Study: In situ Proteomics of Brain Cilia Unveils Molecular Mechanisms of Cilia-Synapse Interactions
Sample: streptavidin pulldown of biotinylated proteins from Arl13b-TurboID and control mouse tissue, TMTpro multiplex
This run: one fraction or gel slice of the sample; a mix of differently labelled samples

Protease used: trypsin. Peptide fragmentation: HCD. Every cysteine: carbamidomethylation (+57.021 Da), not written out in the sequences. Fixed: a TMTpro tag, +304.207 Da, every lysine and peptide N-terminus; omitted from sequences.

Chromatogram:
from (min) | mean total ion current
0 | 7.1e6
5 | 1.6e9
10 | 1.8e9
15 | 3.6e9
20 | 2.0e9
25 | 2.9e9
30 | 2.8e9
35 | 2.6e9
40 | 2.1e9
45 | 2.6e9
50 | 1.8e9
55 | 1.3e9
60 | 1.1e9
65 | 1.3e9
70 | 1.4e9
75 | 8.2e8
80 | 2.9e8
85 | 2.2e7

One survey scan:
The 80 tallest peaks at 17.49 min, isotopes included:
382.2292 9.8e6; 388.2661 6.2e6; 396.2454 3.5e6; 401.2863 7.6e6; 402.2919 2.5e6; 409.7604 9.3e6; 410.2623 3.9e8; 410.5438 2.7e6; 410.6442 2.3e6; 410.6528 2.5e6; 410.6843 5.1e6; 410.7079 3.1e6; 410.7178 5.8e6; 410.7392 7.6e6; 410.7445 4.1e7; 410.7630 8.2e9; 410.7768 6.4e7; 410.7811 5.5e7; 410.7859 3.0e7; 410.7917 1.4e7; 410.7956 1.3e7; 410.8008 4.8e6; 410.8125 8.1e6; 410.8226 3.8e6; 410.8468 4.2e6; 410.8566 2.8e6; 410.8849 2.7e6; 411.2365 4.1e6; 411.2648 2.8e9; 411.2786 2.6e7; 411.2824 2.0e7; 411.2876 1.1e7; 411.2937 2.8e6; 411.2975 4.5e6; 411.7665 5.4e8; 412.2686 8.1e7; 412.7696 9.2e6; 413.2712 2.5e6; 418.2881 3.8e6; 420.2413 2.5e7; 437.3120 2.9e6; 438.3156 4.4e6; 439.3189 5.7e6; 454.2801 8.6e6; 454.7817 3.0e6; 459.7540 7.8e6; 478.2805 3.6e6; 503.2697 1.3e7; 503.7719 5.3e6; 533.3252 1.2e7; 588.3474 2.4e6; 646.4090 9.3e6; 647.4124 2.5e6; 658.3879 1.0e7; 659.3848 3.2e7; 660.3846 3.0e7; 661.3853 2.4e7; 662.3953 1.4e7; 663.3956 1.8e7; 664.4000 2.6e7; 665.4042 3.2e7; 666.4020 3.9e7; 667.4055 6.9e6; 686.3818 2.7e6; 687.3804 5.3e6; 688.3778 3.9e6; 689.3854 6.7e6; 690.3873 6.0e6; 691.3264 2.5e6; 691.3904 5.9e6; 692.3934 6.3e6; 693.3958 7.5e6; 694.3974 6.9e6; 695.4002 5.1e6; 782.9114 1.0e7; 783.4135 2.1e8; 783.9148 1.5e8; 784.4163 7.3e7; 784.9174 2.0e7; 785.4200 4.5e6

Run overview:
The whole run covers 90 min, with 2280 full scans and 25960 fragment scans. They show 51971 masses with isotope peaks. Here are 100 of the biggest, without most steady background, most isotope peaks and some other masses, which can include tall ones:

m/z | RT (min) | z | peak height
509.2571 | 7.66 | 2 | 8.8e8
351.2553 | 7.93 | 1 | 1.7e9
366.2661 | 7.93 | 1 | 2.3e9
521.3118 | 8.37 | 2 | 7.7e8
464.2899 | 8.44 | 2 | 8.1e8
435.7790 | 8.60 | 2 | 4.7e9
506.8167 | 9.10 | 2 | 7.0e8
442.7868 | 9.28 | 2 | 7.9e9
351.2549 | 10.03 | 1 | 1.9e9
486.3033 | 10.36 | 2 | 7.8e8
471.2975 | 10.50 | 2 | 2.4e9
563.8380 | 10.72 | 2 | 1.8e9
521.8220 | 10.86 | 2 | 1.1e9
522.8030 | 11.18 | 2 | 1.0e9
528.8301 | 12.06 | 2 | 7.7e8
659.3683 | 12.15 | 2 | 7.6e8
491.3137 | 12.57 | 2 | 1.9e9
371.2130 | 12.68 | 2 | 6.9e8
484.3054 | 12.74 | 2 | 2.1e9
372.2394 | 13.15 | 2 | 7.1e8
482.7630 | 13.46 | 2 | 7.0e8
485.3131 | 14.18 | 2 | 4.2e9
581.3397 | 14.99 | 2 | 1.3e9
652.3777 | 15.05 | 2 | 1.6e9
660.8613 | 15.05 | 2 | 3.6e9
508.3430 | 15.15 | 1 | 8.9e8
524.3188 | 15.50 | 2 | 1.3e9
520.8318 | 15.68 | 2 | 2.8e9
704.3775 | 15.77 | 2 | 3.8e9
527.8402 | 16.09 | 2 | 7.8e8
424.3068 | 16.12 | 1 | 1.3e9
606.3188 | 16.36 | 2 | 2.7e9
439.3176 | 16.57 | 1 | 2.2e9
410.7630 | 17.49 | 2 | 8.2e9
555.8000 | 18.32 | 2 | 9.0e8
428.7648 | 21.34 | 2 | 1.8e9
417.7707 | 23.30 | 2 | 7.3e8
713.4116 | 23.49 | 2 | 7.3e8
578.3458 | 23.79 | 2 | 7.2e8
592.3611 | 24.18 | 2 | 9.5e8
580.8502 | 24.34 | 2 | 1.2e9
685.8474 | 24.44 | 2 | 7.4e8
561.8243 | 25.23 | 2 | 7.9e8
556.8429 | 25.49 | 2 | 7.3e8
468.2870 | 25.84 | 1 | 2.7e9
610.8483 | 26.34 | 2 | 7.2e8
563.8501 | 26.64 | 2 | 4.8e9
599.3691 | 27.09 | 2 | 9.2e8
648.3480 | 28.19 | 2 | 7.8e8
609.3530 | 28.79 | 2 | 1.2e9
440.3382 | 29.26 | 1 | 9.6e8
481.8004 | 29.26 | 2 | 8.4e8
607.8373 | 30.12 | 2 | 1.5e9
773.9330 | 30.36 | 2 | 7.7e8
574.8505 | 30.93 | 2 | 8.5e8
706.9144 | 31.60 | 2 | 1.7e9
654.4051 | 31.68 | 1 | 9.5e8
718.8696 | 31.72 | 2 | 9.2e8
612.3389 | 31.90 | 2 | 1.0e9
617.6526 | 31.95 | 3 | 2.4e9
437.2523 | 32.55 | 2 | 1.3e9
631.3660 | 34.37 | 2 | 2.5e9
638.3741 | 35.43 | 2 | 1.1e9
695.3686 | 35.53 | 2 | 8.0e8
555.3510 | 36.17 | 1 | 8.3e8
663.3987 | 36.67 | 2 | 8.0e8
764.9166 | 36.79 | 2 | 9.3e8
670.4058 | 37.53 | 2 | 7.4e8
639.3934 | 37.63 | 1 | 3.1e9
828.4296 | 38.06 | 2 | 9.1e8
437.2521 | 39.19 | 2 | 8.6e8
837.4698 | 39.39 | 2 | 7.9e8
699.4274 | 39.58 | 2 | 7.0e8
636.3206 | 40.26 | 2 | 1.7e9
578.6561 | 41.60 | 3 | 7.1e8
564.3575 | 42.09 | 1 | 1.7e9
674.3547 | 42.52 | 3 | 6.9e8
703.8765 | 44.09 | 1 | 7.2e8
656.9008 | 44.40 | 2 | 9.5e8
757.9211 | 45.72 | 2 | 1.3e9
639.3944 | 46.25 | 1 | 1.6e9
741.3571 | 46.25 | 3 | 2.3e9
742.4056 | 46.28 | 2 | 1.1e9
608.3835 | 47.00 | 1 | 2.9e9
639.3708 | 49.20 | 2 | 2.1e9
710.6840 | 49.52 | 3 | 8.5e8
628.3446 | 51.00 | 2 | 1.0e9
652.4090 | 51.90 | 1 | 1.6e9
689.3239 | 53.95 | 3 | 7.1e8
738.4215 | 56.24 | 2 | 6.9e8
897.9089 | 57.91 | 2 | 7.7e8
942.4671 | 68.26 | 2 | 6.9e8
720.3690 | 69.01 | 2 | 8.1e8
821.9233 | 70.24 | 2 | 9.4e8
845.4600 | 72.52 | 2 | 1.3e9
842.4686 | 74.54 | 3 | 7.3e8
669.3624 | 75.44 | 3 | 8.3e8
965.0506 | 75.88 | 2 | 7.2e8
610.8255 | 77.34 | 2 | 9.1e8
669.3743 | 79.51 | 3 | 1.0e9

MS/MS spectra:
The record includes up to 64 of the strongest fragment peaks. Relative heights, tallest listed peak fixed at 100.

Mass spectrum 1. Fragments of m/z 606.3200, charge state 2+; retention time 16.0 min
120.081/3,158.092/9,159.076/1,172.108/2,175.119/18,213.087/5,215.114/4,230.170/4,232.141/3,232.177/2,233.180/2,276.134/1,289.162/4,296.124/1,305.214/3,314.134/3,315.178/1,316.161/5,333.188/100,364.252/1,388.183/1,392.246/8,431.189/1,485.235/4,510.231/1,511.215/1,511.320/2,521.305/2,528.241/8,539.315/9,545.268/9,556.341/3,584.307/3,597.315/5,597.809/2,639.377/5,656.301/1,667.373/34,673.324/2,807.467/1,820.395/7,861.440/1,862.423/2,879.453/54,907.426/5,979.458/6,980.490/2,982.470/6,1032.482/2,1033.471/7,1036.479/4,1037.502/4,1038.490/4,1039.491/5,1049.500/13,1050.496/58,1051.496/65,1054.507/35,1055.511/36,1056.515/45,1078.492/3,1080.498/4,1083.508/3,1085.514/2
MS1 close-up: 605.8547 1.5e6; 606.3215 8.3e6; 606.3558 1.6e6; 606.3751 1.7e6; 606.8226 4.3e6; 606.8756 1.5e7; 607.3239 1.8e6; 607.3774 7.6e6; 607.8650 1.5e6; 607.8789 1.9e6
Ion assignments: y1+ (175.12), y2+ (232.14), y3+ (333.19), y5+ (545.27), y6+ (673.32), y7+ (820.40), b1+ (392.25), b2+ (539.32), b3+ (667.37), b5+ (879.45), y1-NH3+ (158.09), y2-NH3+ (215.11), y3-H2O+ (315.18), y3-NH3+ (316.16), y4-NH3+ (431.19), y5-NH3+ (528.24), y6-NH3+ (656.30), b2-H2O+ (521.31), b5-H2O+ (861.44), b5-NH3+ (862.42), a1+ (364.25), a2+ (511.32), a3+ (639.38), p-H2O++ (597.32), p-NH3++ (597.81), int TG (159.08), int PD (213.09), int FQ (276.13), int PDT-H2O (296.12), int PDT (314.13), immonium F (120.08), intact tag (305.21)
Call: SFQPDTGR
Confidence: high

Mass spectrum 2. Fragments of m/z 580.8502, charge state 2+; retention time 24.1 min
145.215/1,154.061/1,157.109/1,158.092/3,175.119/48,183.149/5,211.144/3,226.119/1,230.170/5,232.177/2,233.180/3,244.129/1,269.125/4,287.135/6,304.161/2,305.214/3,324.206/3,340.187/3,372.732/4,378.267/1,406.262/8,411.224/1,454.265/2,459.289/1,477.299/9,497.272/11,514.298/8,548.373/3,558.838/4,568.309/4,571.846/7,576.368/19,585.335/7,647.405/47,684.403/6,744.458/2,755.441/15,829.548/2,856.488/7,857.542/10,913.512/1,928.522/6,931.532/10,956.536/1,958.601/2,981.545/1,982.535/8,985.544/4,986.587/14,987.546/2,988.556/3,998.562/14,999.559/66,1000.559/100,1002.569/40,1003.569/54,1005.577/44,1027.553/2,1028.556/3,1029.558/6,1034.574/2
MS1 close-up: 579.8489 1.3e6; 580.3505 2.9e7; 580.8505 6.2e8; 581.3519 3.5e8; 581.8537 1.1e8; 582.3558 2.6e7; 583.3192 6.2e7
Ion assignments: y1+ (175.12), y2+ (304.16), y4+ (514.30), y5+ (585.34), y6+ (684.40), y7+ (755.44), b1+ (406.26), b2+ (477.30), b3+ (576.37), b4+ (647.41), b5+ (744.46), b6+ (857.54), b7+ (986.59), y1-H2O+ (157.11), y1-NH3+ (158.09), y2-NH3+ (287.14), y4-NH3+ (497.27), y5-NH3+ (568.31), b2-H2O+ (459.29), a1+ (378.27), a3+ (548.37), a6+ (829.55), p-H2O++ (571.85), int PIE (340.19), int APIE (411.22), intact tag (305.21)
Call: TAVAPIER
Confidence: high

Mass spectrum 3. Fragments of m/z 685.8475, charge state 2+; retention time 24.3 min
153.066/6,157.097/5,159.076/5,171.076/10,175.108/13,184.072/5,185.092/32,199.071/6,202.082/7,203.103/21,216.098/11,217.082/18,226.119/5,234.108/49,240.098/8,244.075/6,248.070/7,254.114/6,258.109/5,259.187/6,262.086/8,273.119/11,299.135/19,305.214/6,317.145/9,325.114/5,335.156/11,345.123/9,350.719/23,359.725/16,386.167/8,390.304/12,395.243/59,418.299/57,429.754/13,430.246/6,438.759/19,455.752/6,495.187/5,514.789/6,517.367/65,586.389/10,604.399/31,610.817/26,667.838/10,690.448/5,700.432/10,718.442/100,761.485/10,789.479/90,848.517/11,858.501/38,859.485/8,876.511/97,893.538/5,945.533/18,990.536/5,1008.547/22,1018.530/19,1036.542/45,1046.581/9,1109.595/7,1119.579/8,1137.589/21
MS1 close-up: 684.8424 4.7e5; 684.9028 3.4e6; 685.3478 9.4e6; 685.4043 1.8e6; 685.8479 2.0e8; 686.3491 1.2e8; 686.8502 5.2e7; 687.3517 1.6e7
Ion assignments: y2+ (234.11), y3+ (335.16), y4+ (495.19), b1+ (418.30), b2+ (517.37), b3+ (604.40), b4+ (718.44), b5+ (789.48), b6+ (876.51), b7+ (1036.54), b8+ (1137.59), y2-H2O+ (216.10), y2-NH3+ (217.08), y3-H2O+ (317.15), b3-H2O+ (586.39), b4-H2O+ (700.43), b6-H2O+ (858.50), b6-NH3+ (859.49), b7-H2O+ (1018.53), b8-H2O+ (1119.58), a1+ (390.30), a4+ (690.45), a5+ (761.49), a6+ (848.52), a7+ (1008.55), a8+ (1109.60), int AS (159.08), int TT-CO (175.11), int SN-H2O (184.07), int TT-H2O (185.09), int SN (202.08), int TT (203.10), int CT-H2O (244.08), int SC (248.07), int CT (262.09), int SNA (273.12), intact tag (305.21)
Call: IVSNASCTTN
Confidence: high

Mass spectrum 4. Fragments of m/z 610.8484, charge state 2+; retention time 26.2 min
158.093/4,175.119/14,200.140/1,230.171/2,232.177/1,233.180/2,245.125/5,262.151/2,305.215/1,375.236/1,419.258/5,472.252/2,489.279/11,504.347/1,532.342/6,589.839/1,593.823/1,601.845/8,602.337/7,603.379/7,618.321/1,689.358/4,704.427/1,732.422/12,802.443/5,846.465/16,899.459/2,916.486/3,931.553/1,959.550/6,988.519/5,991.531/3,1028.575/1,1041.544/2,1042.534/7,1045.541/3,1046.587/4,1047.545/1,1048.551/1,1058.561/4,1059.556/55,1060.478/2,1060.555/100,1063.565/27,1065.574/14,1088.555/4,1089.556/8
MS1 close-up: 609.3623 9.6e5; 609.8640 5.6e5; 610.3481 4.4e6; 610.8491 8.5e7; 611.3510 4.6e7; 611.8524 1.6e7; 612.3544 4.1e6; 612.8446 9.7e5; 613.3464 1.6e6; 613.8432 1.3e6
Ion assignments: y1+ (175.12), y2+ (262.15), y3+ (375.24), y4+ (489.28), y5+ (618.32), y6+ (689.36), y7+ (802.44), b1+ (419.26), b2+ (532.34), b3+ (603.38), b4+ (732.42), b5+ (846.47), b6+ (959.55), b7+ (1046.59), y1-NH3+ (158.09), y2-NH3+ (245.13), y4-NH3+ (472.25), b7-H2O+ (1028.58), a2+ (504.35), a4+ (704.43), a6+ (931.55), p-H2O++ (601.85), p-NH3++ (602.34), intact tag (305.22)
Call: NLAENISR
Confidence: high

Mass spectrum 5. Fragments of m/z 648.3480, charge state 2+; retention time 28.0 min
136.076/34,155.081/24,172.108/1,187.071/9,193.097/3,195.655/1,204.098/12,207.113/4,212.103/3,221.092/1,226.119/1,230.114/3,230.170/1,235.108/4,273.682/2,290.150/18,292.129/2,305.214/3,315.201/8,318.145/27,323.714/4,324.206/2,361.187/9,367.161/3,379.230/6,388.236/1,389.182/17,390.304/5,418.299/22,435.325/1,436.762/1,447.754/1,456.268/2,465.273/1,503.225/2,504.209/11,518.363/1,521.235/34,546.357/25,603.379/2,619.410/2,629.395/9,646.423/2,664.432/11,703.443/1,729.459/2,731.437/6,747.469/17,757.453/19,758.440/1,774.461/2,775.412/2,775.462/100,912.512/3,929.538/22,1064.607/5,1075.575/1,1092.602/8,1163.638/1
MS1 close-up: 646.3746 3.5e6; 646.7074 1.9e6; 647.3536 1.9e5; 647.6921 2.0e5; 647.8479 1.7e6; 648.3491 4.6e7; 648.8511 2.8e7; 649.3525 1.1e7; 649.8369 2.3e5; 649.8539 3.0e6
Ion assignments: y2+ (204.10), y3+ (367.16), y5+ (521.24), b1+ (418.30), b2+ (546.36), b4+ (775.46), b6+ (929.54), b7+ (1092.60), b8+ (1163.64), y2-NH3+ (187.07), y5-NH3+ (504.21), b3-H2O+ (629.40), b4-H2O+ (757.45), b4-NH3+ (758.44), b6-NH3+ (912.51), b7-NH3+ (1075.58), a1+ (390.30), a2+ (518.36), a3+ (619.41), a4+ (747.47), a7+ (1064.61), int PG (155.08), int GY-CO (193.10), int YA-CO (207.11), int QT-H2O (212.10), int GY (221.09), int QP (226.12), int QT (230.11), int YA (235.11), int GYA (292.13), int PGY (318.15), int PGYA (389.18), immonium Y (136.08), intact tag (305.21)
Call: IQTQPGYAN
Confidence: high

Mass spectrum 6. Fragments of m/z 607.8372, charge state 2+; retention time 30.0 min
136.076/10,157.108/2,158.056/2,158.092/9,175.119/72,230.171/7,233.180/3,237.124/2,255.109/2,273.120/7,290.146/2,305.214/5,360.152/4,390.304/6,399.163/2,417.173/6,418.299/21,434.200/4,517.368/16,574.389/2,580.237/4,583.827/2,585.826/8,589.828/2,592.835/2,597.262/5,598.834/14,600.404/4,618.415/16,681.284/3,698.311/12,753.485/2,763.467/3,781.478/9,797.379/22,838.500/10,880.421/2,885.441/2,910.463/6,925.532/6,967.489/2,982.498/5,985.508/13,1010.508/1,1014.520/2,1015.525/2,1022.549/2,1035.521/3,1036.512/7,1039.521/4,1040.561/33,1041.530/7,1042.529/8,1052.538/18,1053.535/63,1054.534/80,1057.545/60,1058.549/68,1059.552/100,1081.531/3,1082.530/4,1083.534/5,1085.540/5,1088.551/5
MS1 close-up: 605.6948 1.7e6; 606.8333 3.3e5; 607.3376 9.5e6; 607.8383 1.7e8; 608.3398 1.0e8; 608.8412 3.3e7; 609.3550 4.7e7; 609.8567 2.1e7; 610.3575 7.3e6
Ion assignments: y1+ (175.12), y2+ (290.15), y4+ (434.20), y5+ (597.26), y6+ (698.31), y7+ (797.38), b1+ (418.30), b2+ (517.37), b3+ (618.42), b4+ (781.48), b5+ (838.50), b6+ (925.53), b7+ (1040.56), y1-H2O+ (157.11), y1-NH3+ (158.09), y2-NH3+ (273.12), y3-NH3+ (360.15), y4-NH3+ (417.17), y5-NH3+ (580.24), y6-NH3+ (681.28), b3-H2O+ (600.40), b4-H2O+ (763.47), b7-H2O+ (1022.55), a1+ (390.30), a4+ (753.49), p-H2O++ (598.83), immonium Y (136.08), intact tag (305.21)
Call: LVTYGSDR
Confidence: high

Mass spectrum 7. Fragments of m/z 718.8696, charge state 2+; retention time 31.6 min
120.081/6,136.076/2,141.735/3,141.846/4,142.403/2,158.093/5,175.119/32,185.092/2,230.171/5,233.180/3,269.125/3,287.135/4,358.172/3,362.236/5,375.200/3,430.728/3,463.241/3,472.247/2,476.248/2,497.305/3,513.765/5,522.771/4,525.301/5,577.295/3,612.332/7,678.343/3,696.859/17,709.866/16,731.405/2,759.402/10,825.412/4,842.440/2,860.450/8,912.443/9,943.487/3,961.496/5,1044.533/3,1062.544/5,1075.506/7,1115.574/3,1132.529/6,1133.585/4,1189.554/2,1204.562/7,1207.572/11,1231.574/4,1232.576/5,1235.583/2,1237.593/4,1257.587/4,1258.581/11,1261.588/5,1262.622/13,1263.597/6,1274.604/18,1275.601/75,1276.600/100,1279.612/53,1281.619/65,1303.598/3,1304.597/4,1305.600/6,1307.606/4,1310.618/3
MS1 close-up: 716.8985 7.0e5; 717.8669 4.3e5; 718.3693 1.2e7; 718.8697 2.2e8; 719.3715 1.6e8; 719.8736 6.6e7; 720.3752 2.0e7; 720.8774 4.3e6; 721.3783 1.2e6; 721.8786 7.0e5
Ion assignments: y1+ (175.12), y3+ (375.20), y4+ (476.25), y5+ (577.30), y6+ (678.34), y7+ (825.41), y8+ (912.44), y9+ (1075.51), b1+ (362.24), b2+ (525.30), b3+ (612.33), b4+ (759.40), b5+ (860.45), b6+ (961.50), b7+ (1062.54), b8+ (1133.59), b9+ (1262.62), y1-NH3+ (158.09), y2-NH3+ (287.14), y3-NH3+ (358.17), b5-H2O+ (842.44), b6-H2O+ (943.49), b7-H2O+ (1044.53), b8-H2O+ (1115.57), a2+ (497.31), a4+ (731.41), p-H2O++ (709.87), immonium F (120.08), immonium Y (136.08)
Call: GYSFTTTAER
Confidence: high

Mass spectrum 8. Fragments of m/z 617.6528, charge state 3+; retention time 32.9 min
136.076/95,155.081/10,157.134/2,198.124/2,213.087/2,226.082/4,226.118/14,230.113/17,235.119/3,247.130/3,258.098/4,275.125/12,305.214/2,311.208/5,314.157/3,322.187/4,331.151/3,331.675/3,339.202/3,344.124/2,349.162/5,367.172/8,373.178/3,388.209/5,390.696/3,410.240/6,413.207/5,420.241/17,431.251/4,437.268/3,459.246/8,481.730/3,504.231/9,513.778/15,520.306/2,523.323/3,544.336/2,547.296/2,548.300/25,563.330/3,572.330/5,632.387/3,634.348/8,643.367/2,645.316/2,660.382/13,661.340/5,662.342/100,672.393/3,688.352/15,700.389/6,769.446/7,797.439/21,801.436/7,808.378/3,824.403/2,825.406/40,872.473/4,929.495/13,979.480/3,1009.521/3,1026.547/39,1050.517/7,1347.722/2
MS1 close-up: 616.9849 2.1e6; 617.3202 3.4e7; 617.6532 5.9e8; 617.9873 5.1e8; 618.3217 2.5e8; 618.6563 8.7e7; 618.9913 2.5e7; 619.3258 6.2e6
Ion assignments: y2+ (230.11), y3+ (367.17), y4+ (504.23), y6+ (688.35), y7+ (801.44), y8+ (872.47), y9+ (929.50), y10+ (1026.55), y10++ (513.78), b1+ (420.24), b2+ (548.30), b3+ (662.34), b4+ (825.41), b6+ (979.48), b7+ (1050.52), b10+ (1347.72), y2-NH3+ (213.09), y3-H2O+ (349.16), y10-NH3+ (1009.52), b3-NH3+ (645.32), b4-NH3+ (808.38), a2+ (520.31), a3+ (634.35), int PG (155.08), int PGA (226.12), int HP (235.12), int HH-CO (247.13), int HH (275.13), int AIH (322.19), int PGAI (339.20), int IHH (388.21), int PGAIA (410.24), int AIHH (459.25), int PGAIAI (523.32), immonium Y (136.08), intact tag (305.21)
Call: DQNYPGAIAIHHPN
Confidence: high

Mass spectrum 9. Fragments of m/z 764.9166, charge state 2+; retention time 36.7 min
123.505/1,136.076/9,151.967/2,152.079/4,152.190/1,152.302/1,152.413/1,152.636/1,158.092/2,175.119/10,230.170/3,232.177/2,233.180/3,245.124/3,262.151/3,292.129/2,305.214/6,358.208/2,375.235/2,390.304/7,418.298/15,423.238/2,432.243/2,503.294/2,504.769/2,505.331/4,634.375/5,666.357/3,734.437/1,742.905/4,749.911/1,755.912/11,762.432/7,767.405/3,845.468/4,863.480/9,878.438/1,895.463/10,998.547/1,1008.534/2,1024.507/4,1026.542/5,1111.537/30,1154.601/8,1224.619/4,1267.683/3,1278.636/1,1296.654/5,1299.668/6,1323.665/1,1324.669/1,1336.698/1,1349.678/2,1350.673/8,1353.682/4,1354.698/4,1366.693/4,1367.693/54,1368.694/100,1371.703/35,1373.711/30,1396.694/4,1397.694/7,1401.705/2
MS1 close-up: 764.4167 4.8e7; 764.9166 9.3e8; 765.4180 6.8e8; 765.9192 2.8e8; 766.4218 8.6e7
Ion assignments: y1+ (175.12), y2+ (262.15), y3+ (375.24), y4+ (503.29), y5+ (666.36), y6+ (767.41), y7+ (895.46), y8+ (1024.51), y9+ (1111.54), b1+ (418.30), b2+ (505.33), b3+ (634.38), b4+ (762.43), b5+ (863.48), b6+ (1026.54), b7+ (1154.60), b8+ (1267.68), y1-NH3+ (158.09), y2-NH3+ (245.12), y3-NH3+ (358.21), y7-NH3+ (878.44), b5-H2O+ (845.47), b6-H2O+ (1008.53), b9-H2O+ (1336.70), a1+ (390.30), a4+ (734.44), a6+ (998.55), p-H2O++ (755.91), immonium Y (136.08), intact tag (305.21)
Call: ISEQTYQLSR
Confidence: high

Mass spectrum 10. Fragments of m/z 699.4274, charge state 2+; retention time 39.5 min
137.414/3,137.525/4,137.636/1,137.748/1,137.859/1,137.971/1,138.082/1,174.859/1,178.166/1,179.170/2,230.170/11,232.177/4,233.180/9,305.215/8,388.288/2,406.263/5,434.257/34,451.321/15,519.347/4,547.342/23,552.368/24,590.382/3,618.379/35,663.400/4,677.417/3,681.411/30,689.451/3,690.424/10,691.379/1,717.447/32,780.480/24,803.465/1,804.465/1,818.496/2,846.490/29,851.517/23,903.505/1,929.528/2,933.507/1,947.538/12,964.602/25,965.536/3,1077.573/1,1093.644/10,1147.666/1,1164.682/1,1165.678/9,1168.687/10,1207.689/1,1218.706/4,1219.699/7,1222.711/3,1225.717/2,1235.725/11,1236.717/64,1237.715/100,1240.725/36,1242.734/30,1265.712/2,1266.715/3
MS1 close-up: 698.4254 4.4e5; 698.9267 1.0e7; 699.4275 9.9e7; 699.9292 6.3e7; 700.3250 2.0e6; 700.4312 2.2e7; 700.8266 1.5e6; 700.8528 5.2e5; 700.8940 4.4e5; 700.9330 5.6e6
Ion assignments: y1+ (451.32), y2+ (552.37), y3+ (681.41), y4+ (780.48), y5+ (851.52), y6+ (964.60), b1+ (434.26), b2+ (547.34), b3+ (618.38), b4+ (717.45), b5+ (846.49), b6+ (947.54), y3-H2O+ (663.40), b6-H2O+ (929.53), a1+ (406.26), a2+ (519.35), a3+ (590.38), a4+ (689.45), a5+ (818.50), p-H2O++ (690.42), intact tag (305.22)
Call: ELAVETK
Confidence: high

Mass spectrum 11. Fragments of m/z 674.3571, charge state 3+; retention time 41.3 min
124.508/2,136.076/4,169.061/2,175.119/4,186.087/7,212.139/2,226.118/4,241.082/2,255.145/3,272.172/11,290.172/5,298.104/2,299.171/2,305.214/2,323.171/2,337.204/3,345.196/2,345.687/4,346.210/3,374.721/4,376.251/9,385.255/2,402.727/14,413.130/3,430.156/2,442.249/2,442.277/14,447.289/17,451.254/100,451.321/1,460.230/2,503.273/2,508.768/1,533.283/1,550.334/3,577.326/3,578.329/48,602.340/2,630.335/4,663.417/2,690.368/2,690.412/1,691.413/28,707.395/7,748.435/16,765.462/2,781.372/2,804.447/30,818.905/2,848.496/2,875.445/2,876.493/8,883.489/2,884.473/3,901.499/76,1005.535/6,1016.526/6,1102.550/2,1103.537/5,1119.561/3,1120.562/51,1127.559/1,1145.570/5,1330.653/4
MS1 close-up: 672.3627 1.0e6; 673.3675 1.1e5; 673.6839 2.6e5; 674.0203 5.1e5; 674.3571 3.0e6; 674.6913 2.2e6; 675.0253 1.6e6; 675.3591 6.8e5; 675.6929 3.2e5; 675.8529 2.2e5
Ion assignments: y1+ (175.12), y2+ (272.17), y3+ (385.26), y4+ (442.28), y5++ (290.17), y6+ (707.40), y7+ (804.45), y7++ (402.73), y8+ (901.50), y8++ (451.25), y9+ (1016.53), y9++ (508.77), y10+ (1145.57), y12+ (1330.65), b1+ (376.25), b2+ (447.29), b3+ (578.33), b4+ (691.41), b5+ (748.44), b6+ (876.49), b7+ (1005.54), b8+ (1120.56), b13++ (818.91), b14++ (875.45), y2-NH3+ (255.15), y6-NH3+ (690.37), y6-NH3++ (345.69), y8-NH3+ (884.47), y10-H2O+ (1127.56), b8-H2O+ (1102.55), b8-NH3+ (1103.54), a3+ (550.33), a4+ (663.42), a6+ (848.50), int GQ (186.09), int PQ (226.12), int LGQ (299.17), int PPQ (323.17), int GQED (430.16), int PPQH (460.23), int PQHGL (533.28), int PPQHGL (630.34), intact tag (305.21)
Call: AAMLGQEDPPQHGLPR
Confidence: high

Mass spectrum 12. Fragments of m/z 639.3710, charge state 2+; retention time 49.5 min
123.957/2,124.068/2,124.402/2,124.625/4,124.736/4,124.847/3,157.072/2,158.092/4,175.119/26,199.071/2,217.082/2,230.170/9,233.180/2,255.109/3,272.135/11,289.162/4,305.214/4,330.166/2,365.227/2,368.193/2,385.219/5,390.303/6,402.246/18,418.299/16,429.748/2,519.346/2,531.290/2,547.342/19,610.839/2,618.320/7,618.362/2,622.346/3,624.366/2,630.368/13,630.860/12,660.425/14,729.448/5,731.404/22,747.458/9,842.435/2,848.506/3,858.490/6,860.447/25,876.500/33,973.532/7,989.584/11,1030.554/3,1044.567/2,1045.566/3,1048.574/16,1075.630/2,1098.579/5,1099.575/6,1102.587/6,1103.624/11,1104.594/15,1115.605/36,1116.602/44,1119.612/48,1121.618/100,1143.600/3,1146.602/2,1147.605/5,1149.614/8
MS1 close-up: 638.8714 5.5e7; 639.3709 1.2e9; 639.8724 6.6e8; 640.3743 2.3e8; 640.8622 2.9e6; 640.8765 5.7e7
Ion assignments: y1+ (175.12), y2+ (289.16), y3+ (402.25), y4+ (531.29), y5+ (618.32), y6+ (731.40), y7+ (860.45), b1+ (418.30), b2+ (547.34), b3+ (660.43), b4+ (747.46), b5+ (876.50), b6+ (989.58), b7+ (1103.62), y1-NH3+ (158.09), y2-NH3+ (272.14), y3-NH3+ (385.22), y7-H2O+ (842.44), b4-H2O+ (729.45), b5-H2O+ (858.49), a1+ (390.30), a2+ (519.35), a5+ (848.51), a7+ (1075.63), p-H2O++ (630.37), p-NH3++ (630.86), int SE-H2O (199.07), int SE (217.08), int EIS (330.17), intact tag (305.21)
Call: IEISELNR
Confidence: high

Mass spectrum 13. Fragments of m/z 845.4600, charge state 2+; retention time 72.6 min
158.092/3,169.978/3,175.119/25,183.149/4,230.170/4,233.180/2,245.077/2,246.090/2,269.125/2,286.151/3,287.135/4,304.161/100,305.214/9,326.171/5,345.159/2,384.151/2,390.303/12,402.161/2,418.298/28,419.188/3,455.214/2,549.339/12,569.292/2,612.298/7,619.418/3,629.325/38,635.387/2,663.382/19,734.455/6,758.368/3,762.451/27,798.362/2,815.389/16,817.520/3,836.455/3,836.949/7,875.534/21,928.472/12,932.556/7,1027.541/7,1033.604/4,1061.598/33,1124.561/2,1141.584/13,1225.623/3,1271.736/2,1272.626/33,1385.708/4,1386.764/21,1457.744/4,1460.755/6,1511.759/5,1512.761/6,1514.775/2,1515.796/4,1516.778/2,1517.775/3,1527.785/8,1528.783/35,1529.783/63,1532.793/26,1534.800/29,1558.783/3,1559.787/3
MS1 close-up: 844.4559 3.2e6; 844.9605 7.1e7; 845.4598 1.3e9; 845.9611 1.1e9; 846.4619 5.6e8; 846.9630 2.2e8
Ion assignments: y1+ (175.12), y2+ (304.16), y3+ (419.19), y5+ (629.33), y6+ (758.37), y7+ (815.39), y8+ (928.47), y9+ (1027.54), y10+ (1141.58), y11+ (1272.63), b1+ (418.30), b2+ (549.34), b3+ (663.38), b4+ (762.45), b5+ (875.53), b6+ (932.56), b7+ (1061.60), b9+ (1271.74), b10+ (1386.76), b11+ (1515.80), y1-NH3+ (158.09), y2-H2O+ (286.15), y2-NH3+ (287.14), y3-NH3+ (402.16), y5-NH3+ (612.30), y7-NH3+ (798.36), y10-NH3+ (1124.56), a1+ (390.30), a3+ (635.39), a4+ (734.46), a7+ (1033.60), p-H2O++ (836.46), p-NH3++ (836.95), int DE (245.08), int MN (246.09), int PID (326.17), int MNV (345.16), int EPID (455.21), intact tag (305.21)
Call: IMNVIGEPIDER
Confidence: high

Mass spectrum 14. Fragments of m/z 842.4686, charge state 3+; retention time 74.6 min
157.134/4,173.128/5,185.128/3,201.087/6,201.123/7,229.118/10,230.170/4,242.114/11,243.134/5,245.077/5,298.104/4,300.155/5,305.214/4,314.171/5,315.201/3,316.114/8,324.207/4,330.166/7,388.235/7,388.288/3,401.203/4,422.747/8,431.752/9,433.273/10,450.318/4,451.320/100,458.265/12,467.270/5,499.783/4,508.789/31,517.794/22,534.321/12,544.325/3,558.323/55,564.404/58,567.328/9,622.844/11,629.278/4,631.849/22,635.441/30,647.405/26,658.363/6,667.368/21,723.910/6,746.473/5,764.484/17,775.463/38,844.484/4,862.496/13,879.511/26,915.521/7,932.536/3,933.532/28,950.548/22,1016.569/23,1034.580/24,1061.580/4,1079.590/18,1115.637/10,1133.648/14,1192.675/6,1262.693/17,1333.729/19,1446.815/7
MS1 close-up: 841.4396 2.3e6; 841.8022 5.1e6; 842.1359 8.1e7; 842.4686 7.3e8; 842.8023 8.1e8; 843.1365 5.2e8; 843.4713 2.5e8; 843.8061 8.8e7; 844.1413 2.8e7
Ion assignments: y1+ (451.32), y2+ (564.40), y3+ (635.44), y4+ (764.48), y5+ (879.51), y6+ (950.55), y7+ (1079.59), y8+ (1192.68), b1+ (433.27), b2+ (534.32), b3+ (647.41), b4+ (775.46), b5+ (862.50), b6+ (933.53), b7+ (1034.58), b8+ (1133.65), b9+ (1262.69), b10+ (1333.73), b11+ (1446.82), y4-H2O+ (746.47), y6-H2O+ (932.54), y7-H2O+ (1061.58), b5-H2O+ (844.48), b6-H2O+ (915.52), b7-H2O+ (1016.57), b8-H2O+ (1115.64), int AI-CO (157.13), int TV-CO (173.13), int AI (185.13), int EA (201.09), int TV (201.12), int VE (229.12), int IE (243.13), int DE (245.08), int EAD-H2O (298.10), int VEA (300.16), int EAI (314.17), int EAD (316.11), int TVE (330.17), int ATVE (401.20), intact tag (305.21)
Call: QTLQSATVEAIEADEAIK
Confidence: high

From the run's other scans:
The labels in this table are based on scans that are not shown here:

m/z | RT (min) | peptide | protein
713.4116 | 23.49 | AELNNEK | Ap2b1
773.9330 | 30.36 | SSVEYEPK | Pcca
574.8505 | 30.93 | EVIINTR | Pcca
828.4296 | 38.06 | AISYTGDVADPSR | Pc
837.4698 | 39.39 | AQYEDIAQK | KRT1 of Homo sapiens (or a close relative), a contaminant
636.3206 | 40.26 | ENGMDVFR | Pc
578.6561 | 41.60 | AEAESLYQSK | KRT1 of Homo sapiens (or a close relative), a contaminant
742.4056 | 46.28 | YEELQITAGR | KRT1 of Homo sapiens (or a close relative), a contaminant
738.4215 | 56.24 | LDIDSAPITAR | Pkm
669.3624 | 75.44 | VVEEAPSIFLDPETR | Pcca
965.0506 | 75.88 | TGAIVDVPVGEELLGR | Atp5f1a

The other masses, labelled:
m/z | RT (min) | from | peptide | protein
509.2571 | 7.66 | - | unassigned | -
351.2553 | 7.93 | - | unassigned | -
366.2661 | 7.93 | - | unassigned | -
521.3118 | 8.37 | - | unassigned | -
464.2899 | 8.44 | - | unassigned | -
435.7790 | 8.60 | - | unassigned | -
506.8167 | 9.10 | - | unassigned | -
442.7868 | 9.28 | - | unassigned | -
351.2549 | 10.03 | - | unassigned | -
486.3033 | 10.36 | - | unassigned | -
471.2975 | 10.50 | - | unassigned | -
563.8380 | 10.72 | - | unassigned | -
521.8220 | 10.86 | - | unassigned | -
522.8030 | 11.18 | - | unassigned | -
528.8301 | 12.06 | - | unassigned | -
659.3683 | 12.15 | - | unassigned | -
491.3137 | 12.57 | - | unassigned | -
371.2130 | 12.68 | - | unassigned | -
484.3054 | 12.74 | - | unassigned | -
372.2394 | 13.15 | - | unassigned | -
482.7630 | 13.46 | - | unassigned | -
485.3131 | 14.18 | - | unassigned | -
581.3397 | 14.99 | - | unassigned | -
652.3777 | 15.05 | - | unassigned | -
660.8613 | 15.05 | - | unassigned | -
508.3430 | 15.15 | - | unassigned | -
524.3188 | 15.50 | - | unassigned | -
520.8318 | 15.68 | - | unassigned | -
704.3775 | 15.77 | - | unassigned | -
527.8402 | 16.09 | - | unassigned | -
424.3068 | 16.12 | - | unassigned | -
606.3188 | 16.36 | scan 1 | SFQPDTGR | Pc
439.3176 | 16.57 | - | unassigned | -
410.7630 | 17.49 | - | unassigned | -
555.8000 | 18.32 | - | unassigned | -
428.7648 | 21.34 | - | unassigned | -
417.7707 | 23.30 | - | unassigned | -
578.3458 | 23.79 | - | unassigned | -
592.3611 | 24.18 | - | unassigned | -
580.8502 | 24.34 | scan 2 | TAVAPIER | Slc25a4 (or a close relative)
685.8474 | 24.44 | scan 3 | IVSNASCTTN | Gapdh (or a close relative)
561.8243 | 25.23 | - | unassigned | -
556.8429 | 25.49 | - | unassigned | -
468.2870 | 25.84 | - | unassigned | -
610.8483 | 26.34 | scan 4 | NLAENISR | Pygb (or a close relative)
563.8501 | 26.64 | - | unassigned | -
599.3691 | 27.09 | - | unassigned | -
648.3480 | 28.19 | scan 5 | IQTQPGYAN | Slc25a3
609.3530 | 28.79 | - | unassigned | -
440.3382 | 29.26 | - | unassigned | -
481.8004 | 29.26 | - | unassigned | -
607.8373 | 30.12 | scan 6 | LVTYGSDR | Pcca
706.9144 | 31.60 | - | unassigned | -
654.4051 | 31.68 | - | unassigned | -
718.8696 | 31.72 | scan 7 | GYSFTTTAER | Actg1 (or a close relative)
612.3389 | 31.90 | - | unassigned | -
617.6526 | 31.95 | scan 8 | DQNYPGAIAIHHPN | Protease 1 (P15636) of Achromobacter lyticus, a contaminant
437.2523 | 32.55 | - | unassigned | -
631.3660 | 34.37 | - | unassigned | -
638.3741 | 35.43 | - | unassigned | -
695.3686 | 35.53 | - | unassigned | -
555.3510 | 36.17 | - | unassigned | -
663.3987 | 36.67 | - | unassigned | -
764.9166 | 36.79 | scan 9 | ISEQTYQLSR | Stxbp1
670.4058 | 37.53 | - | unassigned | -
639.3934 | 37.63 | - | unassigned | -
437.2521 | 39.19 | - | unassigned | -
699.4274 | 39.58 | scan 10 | ELAVETK | Nsf
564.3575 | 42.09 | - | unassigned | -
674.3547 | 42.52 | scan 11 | AAMLGQEDPPQHGLPR | Fasn
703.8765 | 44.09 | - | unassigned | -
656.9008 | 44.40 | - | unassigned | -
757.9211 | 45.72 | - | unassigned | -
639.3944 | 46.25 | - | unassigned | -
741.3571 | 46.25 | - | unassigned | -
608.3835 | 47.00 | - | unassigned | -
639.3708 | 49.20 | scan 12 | IEISELNR | KRT1 of Homo sapiens (or a close relative), a contaminant
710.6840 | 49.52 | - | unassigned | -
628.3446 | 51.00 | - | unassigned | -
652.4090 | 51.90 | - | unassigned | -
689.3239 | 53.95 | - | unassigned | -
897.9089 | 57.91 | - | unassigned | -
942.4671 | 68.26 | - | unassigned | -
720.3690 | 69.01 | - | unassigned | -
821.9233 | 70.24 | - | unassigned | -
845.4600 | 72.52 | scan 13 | IMNVIGEPIDER | Atp5f1b
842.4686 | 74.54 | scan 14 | QTLQSATVEAIEADEAIK | Ppp3ca
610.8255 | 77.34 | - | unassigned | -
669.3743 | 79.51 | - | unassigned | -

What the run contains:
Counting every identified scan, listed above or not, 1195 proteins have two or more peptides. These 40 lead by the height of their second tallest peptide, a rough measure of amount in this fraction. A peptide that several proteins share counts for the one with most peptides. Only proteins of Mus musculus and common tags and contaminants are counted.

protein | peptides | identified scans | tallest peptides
Pyruvate carboxylase, mitochondrial (Pc, Q05920) | 64 | 97 | 2.7e9 1.7e9 9.1e8
Keratin, type II cytoskeletal 1 (KRT1, P04264, Homo sapiens), a common contaminant | 25 | 39 | 2.1e9 1.1e9 7.9e8
Propionyl-CoA carboxylase alpha chain, mitochondrial (Pcca, Q91ZA3) | 44 | 74 | 1.5e9 8.5e8 8.3e8
Protease 1 (P15636, Achromobacter lyticus), a common contaminant | 31 | 71 | 2.4e9 6.6e8 2.4e8
Actin, cytoplasmic 2 (Actg1, P63260) | 18 | 26 | 9.2e8 5.7e8 1.3e8
Syntaxin-binding protein 1 (Stxbp1, O08599) | 36 | 52 | 9.3e8 5.1e8 3.1e8
Streptavidin (P22629, Streptomyces avidinii), a common contaminant | 17 | 60 | 6.5e8 5.0e8 4.4e8
Glycogen phosphorylase, brain form (Pygb, Q8CI94) | 23 | 31 | 7.2e8 5.0e8 1.1e8
Vesicle-fusing ATPase (Nsf, P46460) | 20 | 28 | 7.0e8 4.4e8 3.1e8
Guanine nucleotide-binding protein G(o) subunit alpha (Gnao1, P18872) | 12 | 19 | 5.1e8 4.1e8 4.0e8
Protein phosphatase 3 catalytic subunit alpha (Ppp3ca, P63328) | 13 | 31 | 7.3e8 4.0e8 3.6e8
Heat shock cognate 71 kDa protein (Hspa8, P63017) | 21 | 30 | 6.7e8 3.4e8 1.3e8
ATP synthase F(1) complex catalytic subunit beta, mitochondrial (Atp5f1b, P56480) | 15 | 26 | 1.3e9 3.2e8 1.5e8
Heat shock protein HSP 90-beta (Hsp90ab1, P11499) | 19 | 26 | 3.9e8 3.1e8 8.0e7
Guanine nucleotide-binding protein G(q) subunit alpha (Gnaq, P21279) | 9 | 14 | 5.0e8 3.1e8 9.3e7
Pyruvate kinase PKM (Pkm, P52480) | 19 | 32 | 6.9e8 3.0e8 1.5e8
Keratin, type II cytoskeletal 2 epidermal (KRT2, P35908, Homo sapiens), a common contaminant | 19 | 26 | 3.5e8 3.0e8 2.9e8
Aspartate aminotransferase, mitochondrial (Got2, P05202) | 7 | 13 | 3.2e8 2.8e8 6.2e6
Keratin, type I cytoskeletal 9 (KRT9, P35527, Homo sapiens), a common contaminant | 28 | 46 | 6.0e8 2.7e8 1.4e8
Neural cell adhesion molecule 1 (Ncam1, P13595) | 22 | 40 | 3.6e8 2.7e8 2.4e8
Cytoplasmic dynein 1 heavy chain 1 (Dync1h1, Q9JHU4) | 50 | 66 | 3.8e8 2.6e8 2.6e8
Glutamate dehydrogenase 1, mitochondrial (Glud1, P26443) | 20 | 28 | 2.8e8 2.6e8 1.7e8
14-3-3 protein zeta/delta (Ywhaz, P63101) | 8 | 10 | 4.0e8 2.6e8 1.2e8
Annexin A5 (Anxa5, P48036) | 8 | 11 | 3.0e8 2.4e8 3.4e7
Spectrin alpha chain, non-erythrocytic 1 (Sptan1, P16546) | 46 | 59 | 2.4e8 2.3e8 1.3e8
Keratin, type I cytoskeletal 10 (KRT10, P13645, Homo sapiens), a common contaminant | 19 | 31 | 5.5e8 2.3e8 2.0e8
ATP synthase F(1) complex subunit alpha, mitochondrial (Atp5f1a, Q03265) | 15 | 21 | 7.2e8 2.1e8 1.2e8
Serine/threonine-protein phosphatase 2A 65 kDa regulatory subunit A alpha isoform (Ppp2r1a, Q76MZ3) | 14 | 22 | 3.2e8 2.0e8 1.8e8
Glyceraldehyde-3-phosphate dehydrogenase (Gapdh, P16858) | 12 | 17 | 7.4e8 2.0e8 1.3e8
Tubulin alpha-1A chain (Tuba1a, P68369) (or a close relative) | 18 | 27 | 5.8e8 1.9e8 8.7e7
Eukaryotic translation initiation factor 3 subunit A (Eif3a, P23116) | 15 | 17 | 2.0e8 1.8e8 1.6e8
V-type proton ATPase subunit B, brain isoform (Atp6v1b2, P62814) (or a close relative) | 6 | 7 | 2.0e8 1.8e8 4.6e7
Serine hydrolase BPHL (Bphl, Q8R164) | 6 | 7 | 3.8e8 1.8e8 5.8e7
Excitatory amino acid transporter 2 (Slc1a2, P43006) | 8 | 19 | 1.8e8 1.7e8 4.1e7
Dynamin-1 (Dnm1, P39053) | 15 | 18 | 2.0e8 1.7e8 1.3e8
Unconventional myosin-Va (Myo5a, Q99104) | 22 | 29 | 1.9e8 1.5e8 7.1e7
Nucleoside diphosphate kinase (Nme1nme2, E9PZF0) | 11 | 14 | 2.7e8 1.5e8 4.0e7
Dynamin-1-like protein (Dnm1l, Q8K1M6) | 25 | 34 | 2.8e8 1.4e8 1.0e8
V-type proton ATPase catalytic subunit A (Atp6v1a, P50516) | 20 | 31 | 4.5e8 1.4e8 6.2e7
Tenascin-R (Tnr, Q8BYI9) | 23 | 26 | 4.6e8 1.4e8 9.0e7